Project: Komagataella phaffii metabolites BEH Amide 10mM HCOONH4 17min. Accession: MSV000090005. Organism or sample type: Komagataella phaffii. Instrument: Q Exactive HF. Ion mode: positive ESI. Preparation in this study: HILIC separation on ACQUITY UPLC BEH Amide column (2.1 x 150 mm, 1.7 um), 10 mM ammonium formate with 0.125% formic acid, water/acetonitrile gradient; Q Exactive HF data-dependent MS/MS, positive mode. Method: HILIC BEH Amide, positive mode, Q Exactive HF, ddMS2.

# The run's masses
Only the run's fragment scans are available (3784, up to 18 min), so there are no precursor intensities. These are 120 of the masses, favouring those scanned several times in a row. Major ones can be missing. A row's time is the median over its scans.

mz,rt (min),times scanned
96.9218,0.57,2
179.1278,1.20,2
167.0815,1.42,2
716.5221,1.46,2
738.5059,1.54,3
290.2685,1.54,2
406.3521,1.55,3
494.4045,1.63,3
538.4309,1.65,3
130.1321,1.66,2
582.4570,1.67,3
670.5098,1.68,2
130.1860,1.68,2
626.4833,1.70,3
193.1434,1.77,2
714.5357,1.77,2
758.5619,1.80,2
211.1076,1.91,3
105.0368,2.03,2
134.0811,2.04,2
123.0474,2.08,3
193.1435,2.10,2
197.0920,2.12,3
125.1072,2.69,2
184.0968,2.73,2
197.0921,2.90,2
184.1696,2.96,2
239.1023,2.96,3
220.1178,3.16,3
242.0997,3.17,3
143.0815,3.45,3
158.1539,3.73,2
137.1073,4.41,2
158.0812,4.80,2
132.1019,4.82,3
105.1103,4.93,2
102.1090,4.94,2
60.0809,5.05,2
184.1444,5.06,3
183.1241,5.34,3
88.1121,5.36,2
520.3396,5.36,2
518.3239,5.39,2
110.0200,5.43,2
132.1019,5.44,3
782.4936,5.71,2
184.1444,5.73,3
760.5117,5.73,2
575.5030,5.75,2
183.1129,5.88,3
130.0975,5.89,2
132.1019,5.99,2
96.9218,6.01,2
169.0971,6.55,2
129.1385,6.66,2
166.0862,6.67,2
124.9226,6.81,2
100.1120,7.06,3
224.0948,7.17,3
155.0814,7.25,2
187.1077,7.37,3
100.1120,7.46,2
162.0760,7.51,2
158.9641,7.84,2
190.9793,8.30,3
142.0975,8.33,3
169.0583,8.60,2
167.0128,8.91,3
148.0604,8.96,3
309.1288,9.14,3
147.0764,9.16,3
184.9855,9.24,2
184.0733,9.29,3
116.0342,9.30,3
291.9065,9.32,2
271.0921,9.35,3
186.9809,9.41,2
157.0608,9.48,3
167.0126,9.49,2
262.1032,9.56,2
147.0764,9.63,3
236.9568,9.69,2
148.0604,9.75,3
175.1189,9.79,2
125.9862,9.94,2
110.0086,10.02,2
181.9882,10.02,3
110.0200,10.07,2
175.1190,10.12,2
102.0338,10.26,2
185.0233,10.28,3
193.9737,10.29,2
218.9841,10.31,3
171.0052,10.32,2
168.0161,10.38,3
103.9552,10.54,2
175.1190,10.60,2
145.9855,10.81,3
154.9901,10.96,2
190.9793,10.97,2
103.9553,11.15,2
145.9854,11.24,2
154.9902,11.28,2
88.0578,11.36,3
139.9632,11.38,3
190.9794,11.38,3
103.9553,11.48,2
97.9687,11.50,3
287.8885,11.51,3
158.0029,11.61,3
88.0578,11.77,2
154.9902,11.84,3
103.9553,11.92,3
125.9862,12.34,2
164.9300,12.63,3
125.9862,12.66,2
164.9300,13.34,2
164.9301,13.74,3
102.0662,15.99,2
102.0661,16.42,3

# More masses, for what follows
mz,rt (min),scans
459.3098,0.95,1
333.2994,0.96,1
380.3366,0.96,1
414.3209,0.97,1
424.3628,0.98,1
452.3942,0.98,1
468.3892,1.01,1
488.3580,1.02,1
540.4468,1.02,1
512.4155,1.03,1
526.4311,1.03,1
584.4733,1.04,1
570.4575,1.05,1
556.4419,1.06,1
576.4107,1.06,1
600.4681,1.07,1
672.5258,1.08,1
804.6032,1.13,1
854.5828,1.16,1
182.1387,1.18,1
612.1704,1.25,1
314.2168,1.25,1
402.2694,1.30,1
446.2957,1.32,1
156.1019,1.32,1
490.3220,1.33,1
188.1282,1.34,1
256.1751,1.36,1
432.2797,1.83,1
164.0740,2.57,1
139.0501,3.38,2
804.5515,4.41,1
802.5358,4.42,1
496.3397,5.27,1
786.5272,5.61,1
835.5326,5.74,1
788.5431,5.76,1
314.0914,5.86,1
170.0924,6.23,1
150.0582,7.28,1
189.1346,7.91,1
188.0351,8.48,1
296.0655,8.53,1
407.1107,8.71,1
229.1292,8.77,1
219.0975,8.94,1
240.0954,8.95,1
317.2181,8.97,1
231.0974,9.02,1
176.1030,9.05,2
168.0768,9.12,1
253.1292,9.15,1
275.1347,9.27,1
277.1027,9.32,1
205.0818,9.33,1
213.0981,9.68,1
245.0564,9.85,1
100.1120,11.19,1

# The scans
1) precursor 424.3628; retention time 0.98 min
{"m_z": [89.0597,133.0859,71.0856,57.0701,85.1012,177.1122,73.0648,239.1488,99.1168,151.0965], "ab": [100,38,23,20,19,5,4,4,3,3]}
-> [M+NH4]+ of C22H46O6; a weak lead is Laureth-5, CCCCCCCCCCCCOCCOCCOCCOCCOCCO or something close to it. Confidence 0.69. Likely class: Organooxygen compounds.

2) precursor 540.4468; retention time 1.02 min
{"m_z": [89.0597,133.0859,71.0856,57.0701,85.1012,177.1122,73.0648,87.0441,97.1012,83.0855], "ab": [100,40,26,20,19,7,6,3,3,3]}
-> [M+NH4]+ of C28H58O8; a weak lead is CCCCCCCCCCCCCCOCCOCCOCCOCCOCCOCCOCCO or something close to it. Confidence 0.61. Likely class: Organooxygen compounds.

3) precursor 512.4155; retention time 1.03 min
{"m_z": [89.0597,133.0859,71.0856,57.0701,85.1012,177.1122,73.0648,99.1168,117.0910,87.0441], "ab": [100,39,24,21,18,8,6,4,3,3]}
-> [M+NH4]+ of C26H54O8; a weak lead is Dodecylheptaglycol, CCCCCCCCCCCCOCCOCCOCCOCCOCCOCCOCCO or something close to it. Confidence 0.54. Likely class: Organooxygen compounds.

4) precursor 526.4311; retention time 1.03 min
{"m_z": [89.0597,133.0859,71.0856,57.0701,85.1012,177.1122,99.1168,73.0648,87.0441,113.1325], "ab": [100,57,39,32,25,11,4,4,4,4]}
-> [M+NH4]+ of C27H56O8; a weak lead is CCCCCCCCCCCCCOCCOCCOCCOCCOCCOCCOCCO or something close to it. Confidence 0.69. Likely class: Organooxygen compounds.

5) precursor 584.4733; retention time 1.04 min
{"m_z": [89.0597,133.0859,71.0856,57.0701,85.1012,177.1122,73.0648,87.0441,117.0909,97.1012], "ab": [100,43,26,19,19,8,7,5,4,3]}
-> [M+NH4]+ of C30H62O9; a weak lead is CCCCCCCCCCCCCCOCCOCCOCCOCCOCCOCCOCCOCCO or something close to it. Confidence 0.61. Likely class: Organooxygen compounds.

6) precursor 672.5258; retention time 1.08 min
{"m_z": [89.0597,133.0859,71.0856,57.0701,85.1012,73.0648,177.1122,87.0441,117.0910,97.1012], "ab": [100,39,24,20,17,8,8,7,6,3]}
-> [M+NH4]+ of C34H70O11; a weak lead is CCCCCCCCCCCCCCOCCOCCOCCOCCOCCOCCOCCOCCOCCOCCO or something close to it. Confidence 0.60. Likely class: Organooxygen compounds.

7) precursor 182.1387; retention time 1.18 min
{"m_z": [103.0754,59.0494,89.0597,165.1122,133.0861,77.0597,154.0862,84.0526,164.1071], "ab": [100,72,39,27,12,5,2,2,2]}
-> Mass differences fit NH3 to 165.1122. [M+NH4]+ of C7H16O4, probably Triethylene glycol monomethyl ether, COCCOCCOCCO. Confidence 0.77. Likely class: Organooxygen compounds.
Structure candidates for C7H16O4 [M+NH4]+, most likely first: 77% Triethylene glycol monomethyl ether, COCCOCCOCCO; 23% not listed

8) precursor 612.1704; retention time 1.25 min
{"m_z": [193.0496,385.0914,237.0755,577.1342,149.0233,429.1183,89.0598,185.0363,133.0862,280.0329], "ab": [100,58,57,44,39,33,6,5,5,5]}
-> Mass differences fit H2O + NH3 to 577.1342. [M+NH4]+ of C30H26O13; a weak lead is O=C(O)c1ccc(C(=O)OCCOC(=O)c2ccc(C(=O)OCCOC(=O)c3ccc(C(=O)OCCO)cc3)cc2)cc1 or something close to it. Confidence 0.50. Likely class: Carboxylic acids and derivatives.
Structure candidates for C30H26O13 [M+NH4]+, most likely first: 26% O=C(O)c1ccc(C(=O)OCCOC(=O)c2ccc(C(=O)OCCOC(=O)c3ccc(C(=O)OCCO)cc3)cc2)cc1; 74% not listed

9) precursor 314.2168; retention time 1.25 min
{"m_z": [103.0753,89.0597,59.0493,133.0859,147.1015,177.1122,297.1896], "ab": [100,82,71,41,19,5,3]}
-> [M+NH4]+ of C13H28O7, probably hexaethylene glycol monomethyl ether, COCCOCCOCCOCCOCCOCCO. Confidence 0.78. Likely class: Organooxygen compounds.
Structure candidates for C13H28O7 [M+NH4]+, most likely first: 78% hexaethylene glycol monomethyl ether, COCCOCCOCCOCCOCCOCCO; 22% not listed

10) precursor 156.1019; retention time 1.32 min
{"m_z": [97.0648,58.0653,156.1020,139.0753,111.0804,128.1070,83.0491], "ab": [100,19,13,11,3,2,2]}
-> Mass differences fit NH3 to 139.0753. Tentatively Bemegride, CCC1(C)CC(=O)NC(=O)C1 (C8H13NO2, [M+H]+). Confidence 0.59.
Structure candidates for C8H13NO2 [M+H]+, most likely first: 59% Bemegride, CCC1(C)CC(=O)NC(=O)C1; 7% 4-propan-2-ylpiperidine-2,6-dione, CC(C)C1CC(=O)NC(=O)C1; 4% 3-ethyl-4-methylpiperidine-2,6-dione, CCC1C(=O)NC(=O)CC1C; 3% 4,4-dimethylazepane-2,7-dione, CC1(C)CCC(=O)NC(=O)C1; 27% not listed

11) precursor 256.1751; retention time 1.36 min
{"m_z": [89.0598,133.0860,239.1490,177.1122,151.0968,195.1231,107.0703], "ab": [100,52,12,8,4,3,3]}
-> C10H22O6, seen as [M+NH4]+; assigned to pentaethylene glycol, OCCOCCOCCOCCOCCO. Confidence 0.90. Likely class: Organooxygen compounds.
Structure candidates for C10H22O6 [M+NH4]+, most likely first: 90% pentaethylene glycol, OCCOCCOCCOCCOCCO; 10% not listed

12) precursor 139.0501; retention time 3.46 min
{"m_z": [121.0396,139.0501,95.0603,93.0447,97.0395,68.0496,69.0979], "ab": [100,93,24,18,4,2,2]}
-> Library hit: Urocanic acid; C6H6N2O2; [M+H]+; O=C(O)C=Cc1cnc[nH]1. (Organoheterocyclic compounds / Azoles)

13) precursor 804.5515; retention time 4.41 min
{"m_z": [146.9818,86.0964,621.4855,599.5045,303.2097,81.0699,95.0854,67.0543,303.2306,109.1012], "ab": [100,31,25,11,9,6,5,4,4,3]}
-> Tentatively the lipid PC 36:4 (C44H80NO8P, [M+Na]+). Confidence 0.58.

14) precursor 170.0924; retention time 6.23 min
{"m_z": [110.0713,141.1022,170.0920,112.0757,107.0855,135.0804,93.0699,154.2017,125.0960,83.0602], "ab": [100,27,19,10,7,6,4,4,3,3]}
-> Mass differences fit C2H4O2 to 110.0713. [M+H]+ of C7H11N3O2, probably Histidine methyl ester, COC(=O)C(N)Cc1c[nH]cn1. Confidence 0.73. Likely class: Carboxylic acids and derivatives.
Structure candidates for C7H11N3O2 [M+H]+, most likely first: 73% Histidine methyl ester, COC(=O)C(N)Cc1c[nH]cn1; 27% not listed

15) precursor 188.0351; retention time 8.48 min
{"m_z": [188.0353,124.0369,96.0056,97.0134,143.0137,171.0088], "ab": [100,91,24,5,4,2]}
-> C5H11NO3S, seen as [M+Na]+; assigned to Methionine sulfoxide, C[S+]([O-])CCC(N)C(=O)O. Confidence 0.93.
Structure candidates for C5H11NO3S [M+Na]+, most likely first: 93% Methionine sulfoxide, C[S+]([O-])CCC(N)C(=O)O; 7% not listed

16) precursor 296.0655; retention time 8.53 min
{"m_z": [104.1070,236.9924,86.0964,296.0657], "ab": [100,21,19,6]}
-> Mass differences fit C3H9N to 236.9924. [M+K]+ of C8H20NO6P, probably Glycero-3-phosphocholine, C[N+](C)(C)CCOP(=O)([O-])OCC(O)CO. Confidence 0.87. Likely class: Glycerophospholipids.
Structure candidates for C8H20NO6P [M+K]+, most likely first: 87% Glycero-3-phosphocholine, C[N+](C)(C)CCOP(=O)([O-])OCC(O)CO; 13% not listed

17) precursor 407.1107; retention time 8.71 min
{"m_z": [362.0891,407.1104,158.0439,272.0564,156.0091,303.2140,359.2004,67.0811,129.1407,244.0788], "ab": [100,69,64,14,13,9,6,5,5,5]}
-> Mass differences fit CH3NO to 362.0891. [M+Na]+ of C14H20N6O5S, probably S-adenosylhomocysteine, Nc1ncnc2c1ncn2C1OC(CSCCC(N)C(=O)O)C(O)C1O. Confidence 0.83. Likely class: 5'-deoxyribonucleosides.
Structure candidates for C14H20N6O5S [M+Na]+, most likely first: 83% S-adenosylhomocysteine, Nc1ncnc2c1ncn2C1OC(CSCCC(N)C(=O)O)C(O)C1O; 5% Nc1ccnc2c1nnn2C1OC(CSCCC(N)C(=O)O)C(O)C1O; 12% not listed

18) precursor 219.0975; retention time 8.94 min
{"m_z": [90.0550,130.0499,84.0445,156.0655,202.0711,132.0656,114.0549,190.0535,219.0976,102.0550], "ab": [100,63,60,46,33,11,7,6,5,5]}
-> Mass differences fit NH3 to 202.0711, C5H7NO3 to 90.0550. [M+H]+ of C8H14N2O5, probably gamma-glutamyl-beta-alanine, NC(CCC(=O)NCCC(=O)O)C(=O)O. Confidence 0.77. Likely class: Carboxylic acids and derivatives.
Structure candidates for C8H14N2O5 [M+H]+, most likely first: 77% gamma-glutamyl-beta-alanine, NC(CCC(=O)NCCC(=O)O)C(=O)O; 4% CC(NC(=O)CCC(N)C(=O)O)C(=O)O; 19% not listed

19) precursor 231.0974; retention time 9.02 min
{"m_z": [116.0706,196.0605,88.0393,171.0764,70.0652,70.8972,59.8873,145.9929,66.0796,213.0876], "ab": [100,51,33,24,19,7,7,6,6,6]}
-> Mass differences fit H2O + NH3 to 196.0605, C2H4O2 to 171.0764. [M+H]+ of C9H14N2O5; a weak lead is Aspartyl-proline, NC(CC(=O)O)C(=O)N1CCCC1C(=O)O or something close to it. Confidence 0.70. Likely class: Carboxylic acids and derivatives.

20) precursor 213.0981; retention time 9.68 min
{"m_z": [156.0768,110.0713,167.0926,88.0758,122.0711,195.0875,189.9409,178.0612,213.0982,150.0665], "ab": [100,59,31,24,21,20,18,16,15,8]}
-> Mass differences fit H2O to 195.0875, H2O + NH3 to 178.0612, CH2O2 to 167.0926. Likely Gly-his, NCC(=O)NC(Cc1cnc[nH]1)C(=O)O or a close isomer (C8H12N4O3, [M+H]+). Confidence 0.72. Likely class: Carboxylic acids and derivatives.

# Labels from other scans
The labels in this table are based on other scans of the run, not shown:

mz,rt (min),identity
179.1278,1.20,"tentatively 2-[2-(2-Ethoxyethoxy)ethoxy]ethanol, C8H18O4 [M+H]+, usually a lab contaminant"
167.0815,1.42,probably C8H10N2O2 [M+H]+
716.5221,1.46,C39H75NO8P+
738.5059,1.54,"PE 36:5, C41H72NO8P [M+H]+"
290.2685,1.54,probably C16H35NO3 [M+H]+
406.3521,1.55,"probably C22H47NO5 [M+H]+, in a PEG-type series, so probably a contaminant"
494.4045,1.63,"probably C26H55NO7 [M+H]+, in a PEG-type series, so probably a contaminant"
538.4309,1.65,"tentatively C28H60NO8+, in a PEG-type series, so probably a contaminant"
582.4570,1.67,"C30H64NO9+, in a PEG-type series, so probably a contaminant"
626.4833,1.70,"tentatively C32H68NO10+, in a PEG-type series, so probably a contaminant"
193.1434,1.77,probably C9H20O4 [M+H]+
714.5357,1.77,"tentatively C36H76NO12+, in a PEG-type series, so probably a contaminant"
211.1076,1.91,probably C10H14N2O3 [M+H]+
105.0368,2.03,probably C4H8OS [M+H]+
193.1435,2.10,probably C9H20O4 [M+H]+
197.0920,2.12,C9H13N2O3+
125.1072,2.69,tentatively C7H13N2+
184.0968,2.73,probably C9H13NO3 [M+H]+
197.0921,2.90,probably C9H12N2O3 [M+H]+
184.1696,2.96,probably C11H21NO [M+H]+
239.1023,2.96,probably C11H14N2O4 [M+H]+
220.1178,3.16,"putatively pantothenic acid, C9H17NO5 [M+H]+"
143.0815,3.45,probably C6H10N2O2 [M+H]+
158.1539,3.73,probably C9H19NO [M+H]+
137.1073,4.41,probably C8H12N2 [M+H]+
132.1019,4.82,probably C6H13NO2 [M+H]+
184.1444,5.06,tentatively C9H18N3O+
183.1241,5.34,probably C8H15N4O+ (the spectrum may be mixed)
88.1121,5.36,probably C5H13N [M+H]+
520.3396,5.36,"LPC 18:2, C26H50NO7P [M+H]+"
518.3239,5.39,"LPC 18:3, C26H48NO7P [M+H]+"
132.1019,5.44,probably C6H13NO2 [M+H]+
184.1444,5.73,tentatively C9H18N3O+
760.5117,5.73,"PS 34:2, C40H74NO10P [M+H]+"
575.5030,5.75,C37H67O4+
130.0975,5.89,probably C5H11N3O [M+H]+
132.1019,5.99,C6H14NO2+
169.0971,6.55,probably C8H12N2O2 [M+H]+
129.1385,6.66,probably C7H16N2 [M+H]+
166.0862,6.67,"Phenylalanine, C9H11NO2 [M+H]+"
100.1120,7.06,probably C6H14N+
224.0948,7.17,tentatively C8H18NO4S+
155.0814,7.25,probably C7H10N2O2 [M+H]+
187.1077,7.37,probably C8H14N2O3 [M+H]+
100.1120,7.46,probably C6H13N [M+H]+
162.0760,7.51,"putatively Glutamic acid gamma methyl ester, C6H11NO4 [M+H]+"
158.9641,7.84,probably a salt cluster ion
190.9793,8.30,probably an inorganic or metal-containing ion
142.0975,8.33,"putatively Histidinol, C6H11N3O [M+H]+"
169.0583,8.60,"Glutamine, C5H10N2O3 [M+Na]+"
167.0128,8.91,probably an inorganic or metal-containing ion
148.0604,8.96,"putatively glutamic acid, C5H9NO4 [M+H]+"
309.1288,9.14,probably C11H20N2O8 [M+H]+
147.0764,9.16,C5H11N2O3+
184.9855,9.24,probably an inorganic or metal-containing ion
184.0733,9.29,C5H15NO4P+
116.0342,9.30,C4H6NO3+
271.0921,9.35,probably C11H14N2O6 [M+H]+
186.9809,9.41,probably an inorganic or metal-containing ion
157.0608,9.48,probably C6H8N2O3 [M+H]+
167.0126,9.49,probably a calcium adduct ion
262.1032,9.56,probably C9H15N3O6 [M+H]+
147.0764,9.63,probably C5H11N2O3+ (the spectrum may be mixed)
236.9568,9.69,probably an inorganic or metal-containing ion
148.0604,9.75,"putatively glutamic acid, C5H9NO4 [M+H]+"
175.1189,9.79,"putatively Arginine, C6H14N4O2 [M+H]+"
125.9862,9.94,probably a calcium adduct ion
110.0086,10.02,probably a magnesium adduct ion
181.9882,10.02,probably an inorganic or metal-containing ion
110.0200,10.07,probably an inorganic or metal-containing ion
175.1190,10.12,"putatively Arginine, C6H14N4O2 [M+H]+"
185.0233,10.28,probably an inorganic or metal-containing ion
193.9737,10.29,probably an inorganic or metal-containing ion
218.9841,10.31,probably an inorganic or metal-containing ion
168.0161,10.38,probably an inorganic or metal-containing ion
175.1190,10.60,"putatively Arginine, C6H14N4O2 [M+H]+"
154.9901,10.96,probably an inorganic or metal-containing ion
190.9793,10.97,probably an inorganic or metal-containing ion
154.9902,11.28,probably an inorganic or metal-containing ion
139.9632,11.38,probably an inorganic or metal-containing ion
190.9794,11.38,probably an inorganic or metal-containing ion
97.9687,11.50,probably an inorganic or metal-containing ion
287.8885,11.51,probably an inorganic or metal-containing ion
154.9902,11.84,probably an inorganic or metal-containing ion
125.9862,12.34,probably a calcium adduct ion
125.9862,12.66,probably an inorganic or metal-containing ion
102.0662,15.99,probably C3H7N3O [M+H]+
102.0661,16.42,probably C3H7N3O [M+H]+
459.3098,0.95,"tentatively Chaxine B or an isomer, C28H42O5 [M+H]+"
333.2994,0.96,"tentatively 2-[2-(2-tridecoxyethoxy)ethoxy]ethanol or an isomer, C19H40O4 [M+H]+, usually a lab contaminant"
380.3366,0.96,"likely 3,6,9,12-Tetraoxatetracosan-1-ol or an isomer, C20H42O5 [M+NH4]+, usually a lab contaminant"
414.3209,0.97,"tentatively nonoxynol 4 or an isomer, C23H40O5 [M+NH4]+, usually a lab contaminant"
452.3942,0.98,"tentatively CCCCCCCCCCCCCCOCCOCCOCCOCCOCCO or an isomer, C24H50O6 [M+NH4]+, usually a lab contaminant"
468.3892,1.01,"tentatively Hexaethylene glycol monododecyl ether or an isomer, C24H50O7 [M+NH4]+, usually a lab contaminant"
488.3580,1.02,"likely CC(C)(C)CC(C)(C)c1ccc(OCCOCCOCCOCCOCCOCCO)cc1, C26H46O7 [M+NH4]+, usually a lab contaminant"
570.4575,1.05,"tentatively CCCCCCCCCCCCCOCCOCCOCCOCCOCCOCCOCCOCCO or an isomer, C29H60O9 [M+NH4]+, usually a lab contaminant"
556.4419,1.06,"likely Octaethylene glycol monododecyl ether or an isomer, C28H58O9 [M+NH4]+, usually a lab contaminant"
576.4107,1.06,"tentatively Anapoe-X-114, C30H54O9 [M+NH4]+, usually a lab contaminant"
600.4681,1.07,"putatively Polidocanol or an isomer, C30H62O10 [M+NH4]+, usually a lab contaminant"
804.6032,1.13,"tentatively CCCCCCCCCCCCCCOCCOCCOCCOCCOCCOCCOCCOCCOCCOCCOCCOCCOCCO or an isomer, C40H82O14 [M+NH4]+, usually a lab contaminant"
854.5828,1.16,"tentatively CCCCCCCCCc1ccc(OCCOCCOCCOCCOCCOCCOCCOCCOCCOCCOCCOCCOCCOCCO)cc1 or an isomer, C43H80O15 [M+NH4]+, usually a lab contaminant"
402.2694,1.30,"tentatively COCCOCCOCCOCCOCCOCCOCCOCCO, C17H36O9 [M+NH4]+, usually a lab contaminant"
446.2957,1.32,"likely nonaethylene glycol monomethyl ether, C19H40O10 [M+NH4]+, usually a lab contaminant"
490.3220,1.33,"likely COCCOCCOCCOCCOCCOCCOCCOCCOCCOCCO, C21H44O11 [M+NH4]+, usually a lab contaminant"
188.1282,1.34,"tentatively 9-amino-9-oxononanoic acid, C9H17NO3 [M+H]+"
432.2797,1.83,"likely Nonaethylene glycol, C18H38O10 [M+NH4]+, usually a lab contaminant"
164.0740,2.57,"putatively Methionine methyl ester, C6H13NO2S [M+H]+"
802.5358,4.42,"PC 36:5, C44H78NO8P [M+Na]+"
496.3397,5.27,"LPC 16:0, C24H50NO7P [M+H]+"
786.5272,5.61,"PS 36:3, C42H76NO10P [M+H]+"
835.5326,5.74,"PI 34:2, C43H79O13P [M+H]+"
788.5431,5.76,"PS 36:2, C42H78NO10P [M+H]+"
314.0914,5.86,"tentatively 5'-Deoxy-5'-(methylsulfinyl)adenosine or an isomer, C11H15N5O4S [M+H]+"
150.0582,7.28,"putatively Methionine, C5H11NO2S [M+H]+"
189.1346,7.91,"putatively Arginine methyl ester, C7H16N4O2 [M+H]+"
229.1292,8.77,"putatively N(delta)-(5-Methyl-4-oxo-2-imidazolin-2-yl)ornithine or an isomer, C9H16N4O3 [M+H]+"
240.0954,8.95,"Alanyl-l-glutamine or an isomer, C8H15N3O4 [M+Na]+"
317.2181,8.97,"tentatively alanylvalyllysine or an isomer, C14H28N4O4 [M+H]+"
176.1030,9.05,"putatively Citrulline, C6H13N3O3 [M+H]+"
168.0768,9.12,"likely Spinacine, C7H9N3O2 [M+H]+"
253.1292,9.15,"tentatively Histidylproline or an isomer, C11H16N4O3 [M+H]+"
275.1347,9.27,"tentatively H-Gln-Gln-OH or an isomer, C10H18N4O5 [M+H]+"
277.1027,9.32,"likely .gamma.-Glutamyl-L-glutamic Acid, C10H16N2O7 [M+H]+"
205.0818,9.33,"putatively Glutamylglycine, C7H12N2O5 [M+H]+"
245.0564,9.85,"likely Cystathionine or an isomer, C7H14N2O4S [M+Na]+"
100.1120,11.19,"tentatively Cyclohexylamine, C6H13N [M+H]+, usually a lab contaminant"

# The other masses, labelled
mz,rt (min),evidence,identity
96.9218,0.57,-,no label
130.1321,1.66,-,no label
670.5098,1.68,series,"likely an ethoxylated polymer, one of a series 44.026 Da apart in neutral mass"
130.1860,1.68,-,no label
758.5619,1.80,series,"likely an ethoxylated polymer, one of a series 44.026 Da apart in neutral mass"
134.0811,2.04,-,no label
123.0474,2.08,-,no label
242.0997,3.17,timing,probably [M+Na]+ of the molecule that gives 220.1178 (putatively pantothenic acid)
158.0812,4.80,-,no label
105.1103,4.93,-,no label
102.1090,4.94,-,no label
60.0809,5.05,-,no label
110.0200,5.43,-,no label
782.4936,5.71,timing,probably [M+Na]+ of the molecule that gives 760.5117 (PS 34:2)
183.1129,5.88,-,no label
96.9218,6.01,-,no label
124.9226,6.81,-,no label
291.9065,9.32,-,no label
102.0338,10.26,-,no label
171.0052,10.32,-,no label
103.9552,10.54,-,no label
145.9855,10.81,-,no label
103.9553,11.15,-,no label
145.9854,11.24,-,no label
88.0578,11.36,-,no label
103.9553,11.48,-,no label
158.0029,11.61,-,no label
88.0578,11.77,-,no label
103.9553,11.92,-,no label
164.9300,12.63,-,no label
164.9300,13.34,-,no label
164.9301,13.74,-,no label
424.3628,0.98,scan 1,"tentatively Laureth-5 or an isomer, C22H46O6 [M+NH4]+, usually a lab contaminant"
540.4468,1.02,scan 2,"tentatively CCCCCCCCCCCCCCOCCOCCOCCOCCOCCOCCOCCO or an isomer, C28H58O8 [M+NH4]+, usually a lab contaminant"
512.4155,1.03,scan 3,"tentatively Dodecylheptaglycol or an isomer, C26H54O8 [M+NH4]+, usually a lab contaminant"
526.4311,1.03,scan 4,"tentatively CCCCCCCCCCCCCOCCOCCOCCOCCOCCOCCOCCO or an isomer, C27H56O8 [M+NH4]+, usually a lab contaminant"
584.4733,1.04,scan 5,"tentatively CCCCCCCCCCCCCCOCCOCCOCCOCCOCCOCCOCCOCCO or an isomer, C30H62O9 [M+NH4]+, usually a lab contaminant"
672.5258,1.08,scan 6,"tentatively CCCCCCCCCCCCCCOCCOCCOCCOCCOCCOCCOCCOCCOCCOCCO or an isomer, C34H70O11 [M+NH4]+, usually a lab contaminant"
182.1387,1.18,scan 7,"likely Triethylene glycol monomethyl ether, C7H16O4 [M+NH4]+, usually a lab contaminant"
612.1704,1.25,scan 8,"tentatively O=C(O)c1ccc(C(=O)OCCOC(=O)c2ccc(C(=O)OCCOC(=O)c3ccc(C(=O)OCCO)cc3)cc2)cc1 or an isomer, C30H26O13 [M+NH4]+, usually a lab contaminant"
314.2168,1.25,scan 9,"likely hexaethylene glycol monomethyl ether, C13H28O7 [M+NH4]+, usually a lab contaminant"
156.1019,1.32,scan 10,"tentatively Bemegride, C8H13NO2 [M+H]+"
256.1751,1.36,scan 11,"pentaethylene glycol, C10H22O6 [M+NH4]+, usually a lab contaminant"
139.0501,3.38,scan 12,"putatively Urocanic acid, C6H6N2O2 [M+H]+"
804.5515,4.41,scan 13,"tentatively PC 36:4, C44H80NO8P [M+Na]+"
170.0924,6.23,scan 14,"likely Histidine methyl ester, C7H11N3O2 [M+H]+"
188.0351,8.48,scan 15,"Methionine sulfoxide, C5H11NO3S [M+Na]+"
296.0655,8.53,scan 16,"likely Glycero-3-phosphocholine, C8H20NO6P [M+K]+"
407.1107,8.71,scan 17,"likely S-adenosylhomocysteine, C14H20N6O5S [M+Na]+"
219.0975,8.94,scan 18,"likely gamma-glutamyl-beta-alanine, C8H14N2O5 [M+H]+"
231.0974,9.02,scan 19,"tentatively Aspartyl-proline or an isomer, C9H14N2O5 [M+H]+"
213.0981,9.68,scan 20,"likely Gly-his or an isomer, C8H12N4O3 [M+H]+"

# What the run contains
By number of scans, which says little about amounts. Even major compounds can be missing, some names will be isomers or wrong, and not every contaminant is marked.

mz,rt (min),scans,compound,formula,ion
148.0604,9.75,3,putatively glutamic acid,C5H9NO4,[M+H]+
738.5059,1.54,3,PE 36:5,C41H72NO8P,[M+H]+
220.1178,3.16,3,putatively pantothenic acid,C9H17NO5,[M+H]+
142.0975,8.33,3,putatively Histidinol,C6H11N3O,[M+H]+
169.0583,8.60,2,Glutamine,C5H10N2O3,[M+Na]+
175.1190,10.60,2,putatively Arginine,C6H14N4O2,[M+H]+
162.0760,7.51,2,putatively Glutamic acid gamma methyl ester,C6H11NO4,[M+H]+
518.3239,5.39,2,LPC 18:3,C26H48NO7P,[M+H]+
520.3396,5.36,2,LPC 18:2,C26H50NO7P,[M+H]+
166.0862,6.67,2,Phenylalanine,C9H11NO2,[M+H]+
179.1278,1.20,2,"tentatively 2-[2-(2-Ethoxyethoxy)ethoxy]ethanol, usually a lab contaminant",C8H18O4,[M+H]+
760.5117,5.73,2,PS 34:2,C40H74NO10P,[M+H]+
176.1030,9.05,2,putatively Citrulline,C6H13N3O3,[M+H]+
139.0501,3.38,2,putatively Urocanic acid,C6H6N2O2,[M+H]+
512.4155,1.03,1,"tentatively Dodecylheptaglycol or an isomer, usually a lab contaminant",C26H54O8,[M+NH4]+
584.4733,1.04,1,"tentatively CCCCCCCCCCCCCCOCCOCCOCCOCCOCCOCCOCCOCCO or an isomer, usually a lab contaminant",C30H62O9,[M+NH4]+
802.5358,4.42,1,PC 36:5,C44H78NO8P,[M+Na]+
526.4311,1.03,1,"tentatively CCCCCCCCCCCCCOCCOCCOCCOCCOCCOCCOCCO or an isomer, usually a lab contaminant",C27H56O8,[M+NH4]+
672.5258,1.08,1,"tentatively CCCCCCCCCCCCCCOCCOCCOCCOCCOCCOCCOCCOCCOCCOCCO or an isomer, usually a lab contaminant",C34H70O11,[M+NH4]+
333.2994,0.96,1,"tentatively 2-[2-(2-tridecoxyethoxy)ethoxy]ethanol or an isomer, usually a lab contaminant",C19H40O4,[M+H]+
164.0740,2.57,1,putatively Methionine methyl ester,C6H13NO2S,[M+H]+
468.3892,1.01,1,"tentatively Hexaethylene glycol monododecyl ether or an isomer, usually a lab contaminant",C24H50O7,[M+NH4]+
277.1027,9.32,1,likely .gamma.-Glutamyl-L-glutamic Acid,C10H16N2O7,[M+H]+
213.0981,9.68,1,likely Gly-his or an isomer,C8H12N4O3,[M+H]+
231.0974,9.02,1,tentatively Aspartyl-proline or an isomer,C9H14N2O5,[M+H]+
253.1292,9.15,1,tentatively Histidylproline or an isomer,C11H16N4O3,[M+H]+
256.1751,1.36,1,"pentaethylene glycol, usually a lab contaminant",C10H22O6,[M+NH4]+
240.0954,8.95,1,Alanyl-l-glutamine or an isomer,C8H15N3O4,[M+Na]+
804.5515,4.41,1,tentatively PC 36:4,C44H80NO8P,[M+Na]+
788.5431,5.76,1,PS 36:2,C42H78NO10P,[M+H]+
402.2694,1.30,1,"tentatively COCCOCCOCCOCCOCCOCCOCCOCCO, usually a lab contaminant",C17H36O9,[M+NH4]+
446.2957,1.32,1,"likely nonaethylene glycol monomethyl ether, usually a lab contaminant",C19H40O10,[M+NH4]+
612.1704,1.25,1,"tentatively O=C(O)c1ccc(C(=O)OCCOC(=O)c2ccc(C(=O)OCCOC(=O)c3ccc(C(=O)OCCO)cc3)cc2)cc1 or an isomer, usually a lab contaminant",C30H26O13,[M+NH4]+
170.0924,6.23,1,likely Histidine methyl ester,C7H11N3O2,[M+H]+
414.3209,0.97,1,"tentatively nonoxynol 4 or an isomer, usually a lab contaminant",C23H40O5,[M+NH4]+
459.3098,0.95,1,tentatively Chaxine B or an isomer,C28H42O5,[M+H]+
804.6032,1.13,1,"tentatively CCCCCCCCCCCCCCOCCOCCOCCOCCOCCOCCOCCOCCOCCOCCOCCOCCOCCO or an isomer, usually a lab contaminant",C40H82O14,[M+NH4]+
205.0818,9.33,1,putatively Glutamylglycine,C7H12N2O5,[M+H]+
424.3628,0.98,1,"tentatively Laureth-5 or an isomer, usually a lab contaminant",C22H46O6,[M+NH4]+
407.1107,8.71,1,likely S-adenosylhomocysteine,C14H20N6O5S,[M+Na]+
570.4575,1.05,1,"tentatively CCCCCCCCCCCCCOCCOCCOCCOCCOCCOCCOCCOCCO or an isomer, usually a lab contaminant",C29H60O9,[M+NH4]+
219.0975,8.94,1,likely gamma-glutamyl-beta-alanine,C8H14N2O5,[M+H]+
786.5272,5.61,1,PS 36:3,C42H76NO10P,[M+H]+
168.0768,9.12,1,likely Spinacine,C7H9N3O2,[M+H]+
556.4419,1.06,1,"likely Octaethylene glycol monododecyl ether or an isomer, usually a lab contaminant",C28H58O9,[M+NH4]+
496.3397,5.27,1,LPC 16:0,C24H50NO7P,[M+H]+
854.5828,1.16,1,"tentatively CCCCCCCCCc1ccc(OCCOCCOCCOCCOCCOCCOCCOCCOCCOCCOCCOCCOCCOCCO)cc1 or an isomer, usually a lab contaminant",C43H80O15,[M+NH4]+
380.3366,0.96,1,"likely 3,6,9,12-Tetraoxatetracosan-1-ol or an isomer, usually a lab contaminant",C20H42O5,[M+NH4]+
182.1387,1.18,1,"likely Triethylene glycol monomethyl ether, usually a lab contaminant",C7H16O4,[M+NH4]+
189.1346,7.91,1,putatively Arginine methyl ester,C7H16N4O2,[M+H]+
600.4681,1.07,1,"putatively Polidocanol or an isomer, usually a lab contaminant",C30H62O10,[M+NH4]+
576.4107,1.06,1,"tentatively Anapoe-X-114, usually a lab contaminant",C30H54O9,[M+NH4]+
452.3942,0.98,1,"tentatively CCCCCCCCCCCCCCOCCOCCOCCOCCOCCO or an isomer, usually a lab contaminant",C24H50O6,[M+NH4]+
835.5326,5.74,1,PI 34:2,C43H79O13P,[M+H]+
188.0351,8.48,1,Methionine sulfoxide,C5H11NO3S,[M+Na]+
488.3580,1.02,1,"likely CC(C)(C)CC(C)(C)c1ccc(OCCOCCOCCOCCOCCOCCO)cc1, usually a lab contaminant",C26H46O7,[M+NH4]+
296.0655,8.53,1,likely Glycero-3-phosphocholine,C8H20NO6P,[M+K]+
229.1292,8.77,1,putatively N(delta)-(5-Methyl-4-oxo-2-imidazolin-2-yl)ornithine or an isomer,C9H16N4O3,[M+H]+
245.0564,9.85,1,likely Cystathionine or an isomer,C7H14N2O4S,[M+Na]+
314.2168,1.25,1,"likely hexaethylene glycol monomethyl ether, usually a lab contaminant",C13H28O7,[M+NH4]+
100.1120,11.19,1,"tentatively Cyclohexylamine, usually a lab contaminant",C6H13N,[M+H]+
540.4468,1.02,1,"tentatively CCCCCCCCCCCCCCOCCOCCOCCOCCOCCOCCOCCO or an isomer, usually a lab contaminant",C28H58O8,[M+NH4]+
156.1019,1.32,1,tentatively Bemegride,C8H13NO2,[M+H]+
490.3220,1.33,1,"likely COCCOCCOCCOCCOCCOCCOCCOCCOCCOCCO, usually a lab contaminant",C21H44O11,[M+NH4]+
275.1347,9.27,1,tentatively H-Gln-Gln-OH or an isomer,C10H18N4O5,[M+H]+
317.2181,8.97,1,tentatively alanylvalyllysine or an isomer,C14H28N4O4,[M+H]+
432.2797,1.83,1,"likely Nonaethylene glycol, usually a lab contaminant",C18H38O10,[M+NH4]+
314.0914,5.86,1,tentatively 5'-Deoxy-5'-(methylsulfinyl)adenosine or an isomer,C11H15N5O4S,[M+H]+
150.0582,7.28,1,putatively Methionine,C5H11NO2S,[M+H]+
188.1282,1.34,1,tentatively 9-amino-9-oxononanoic acid,C9H17NO3,[M+H]+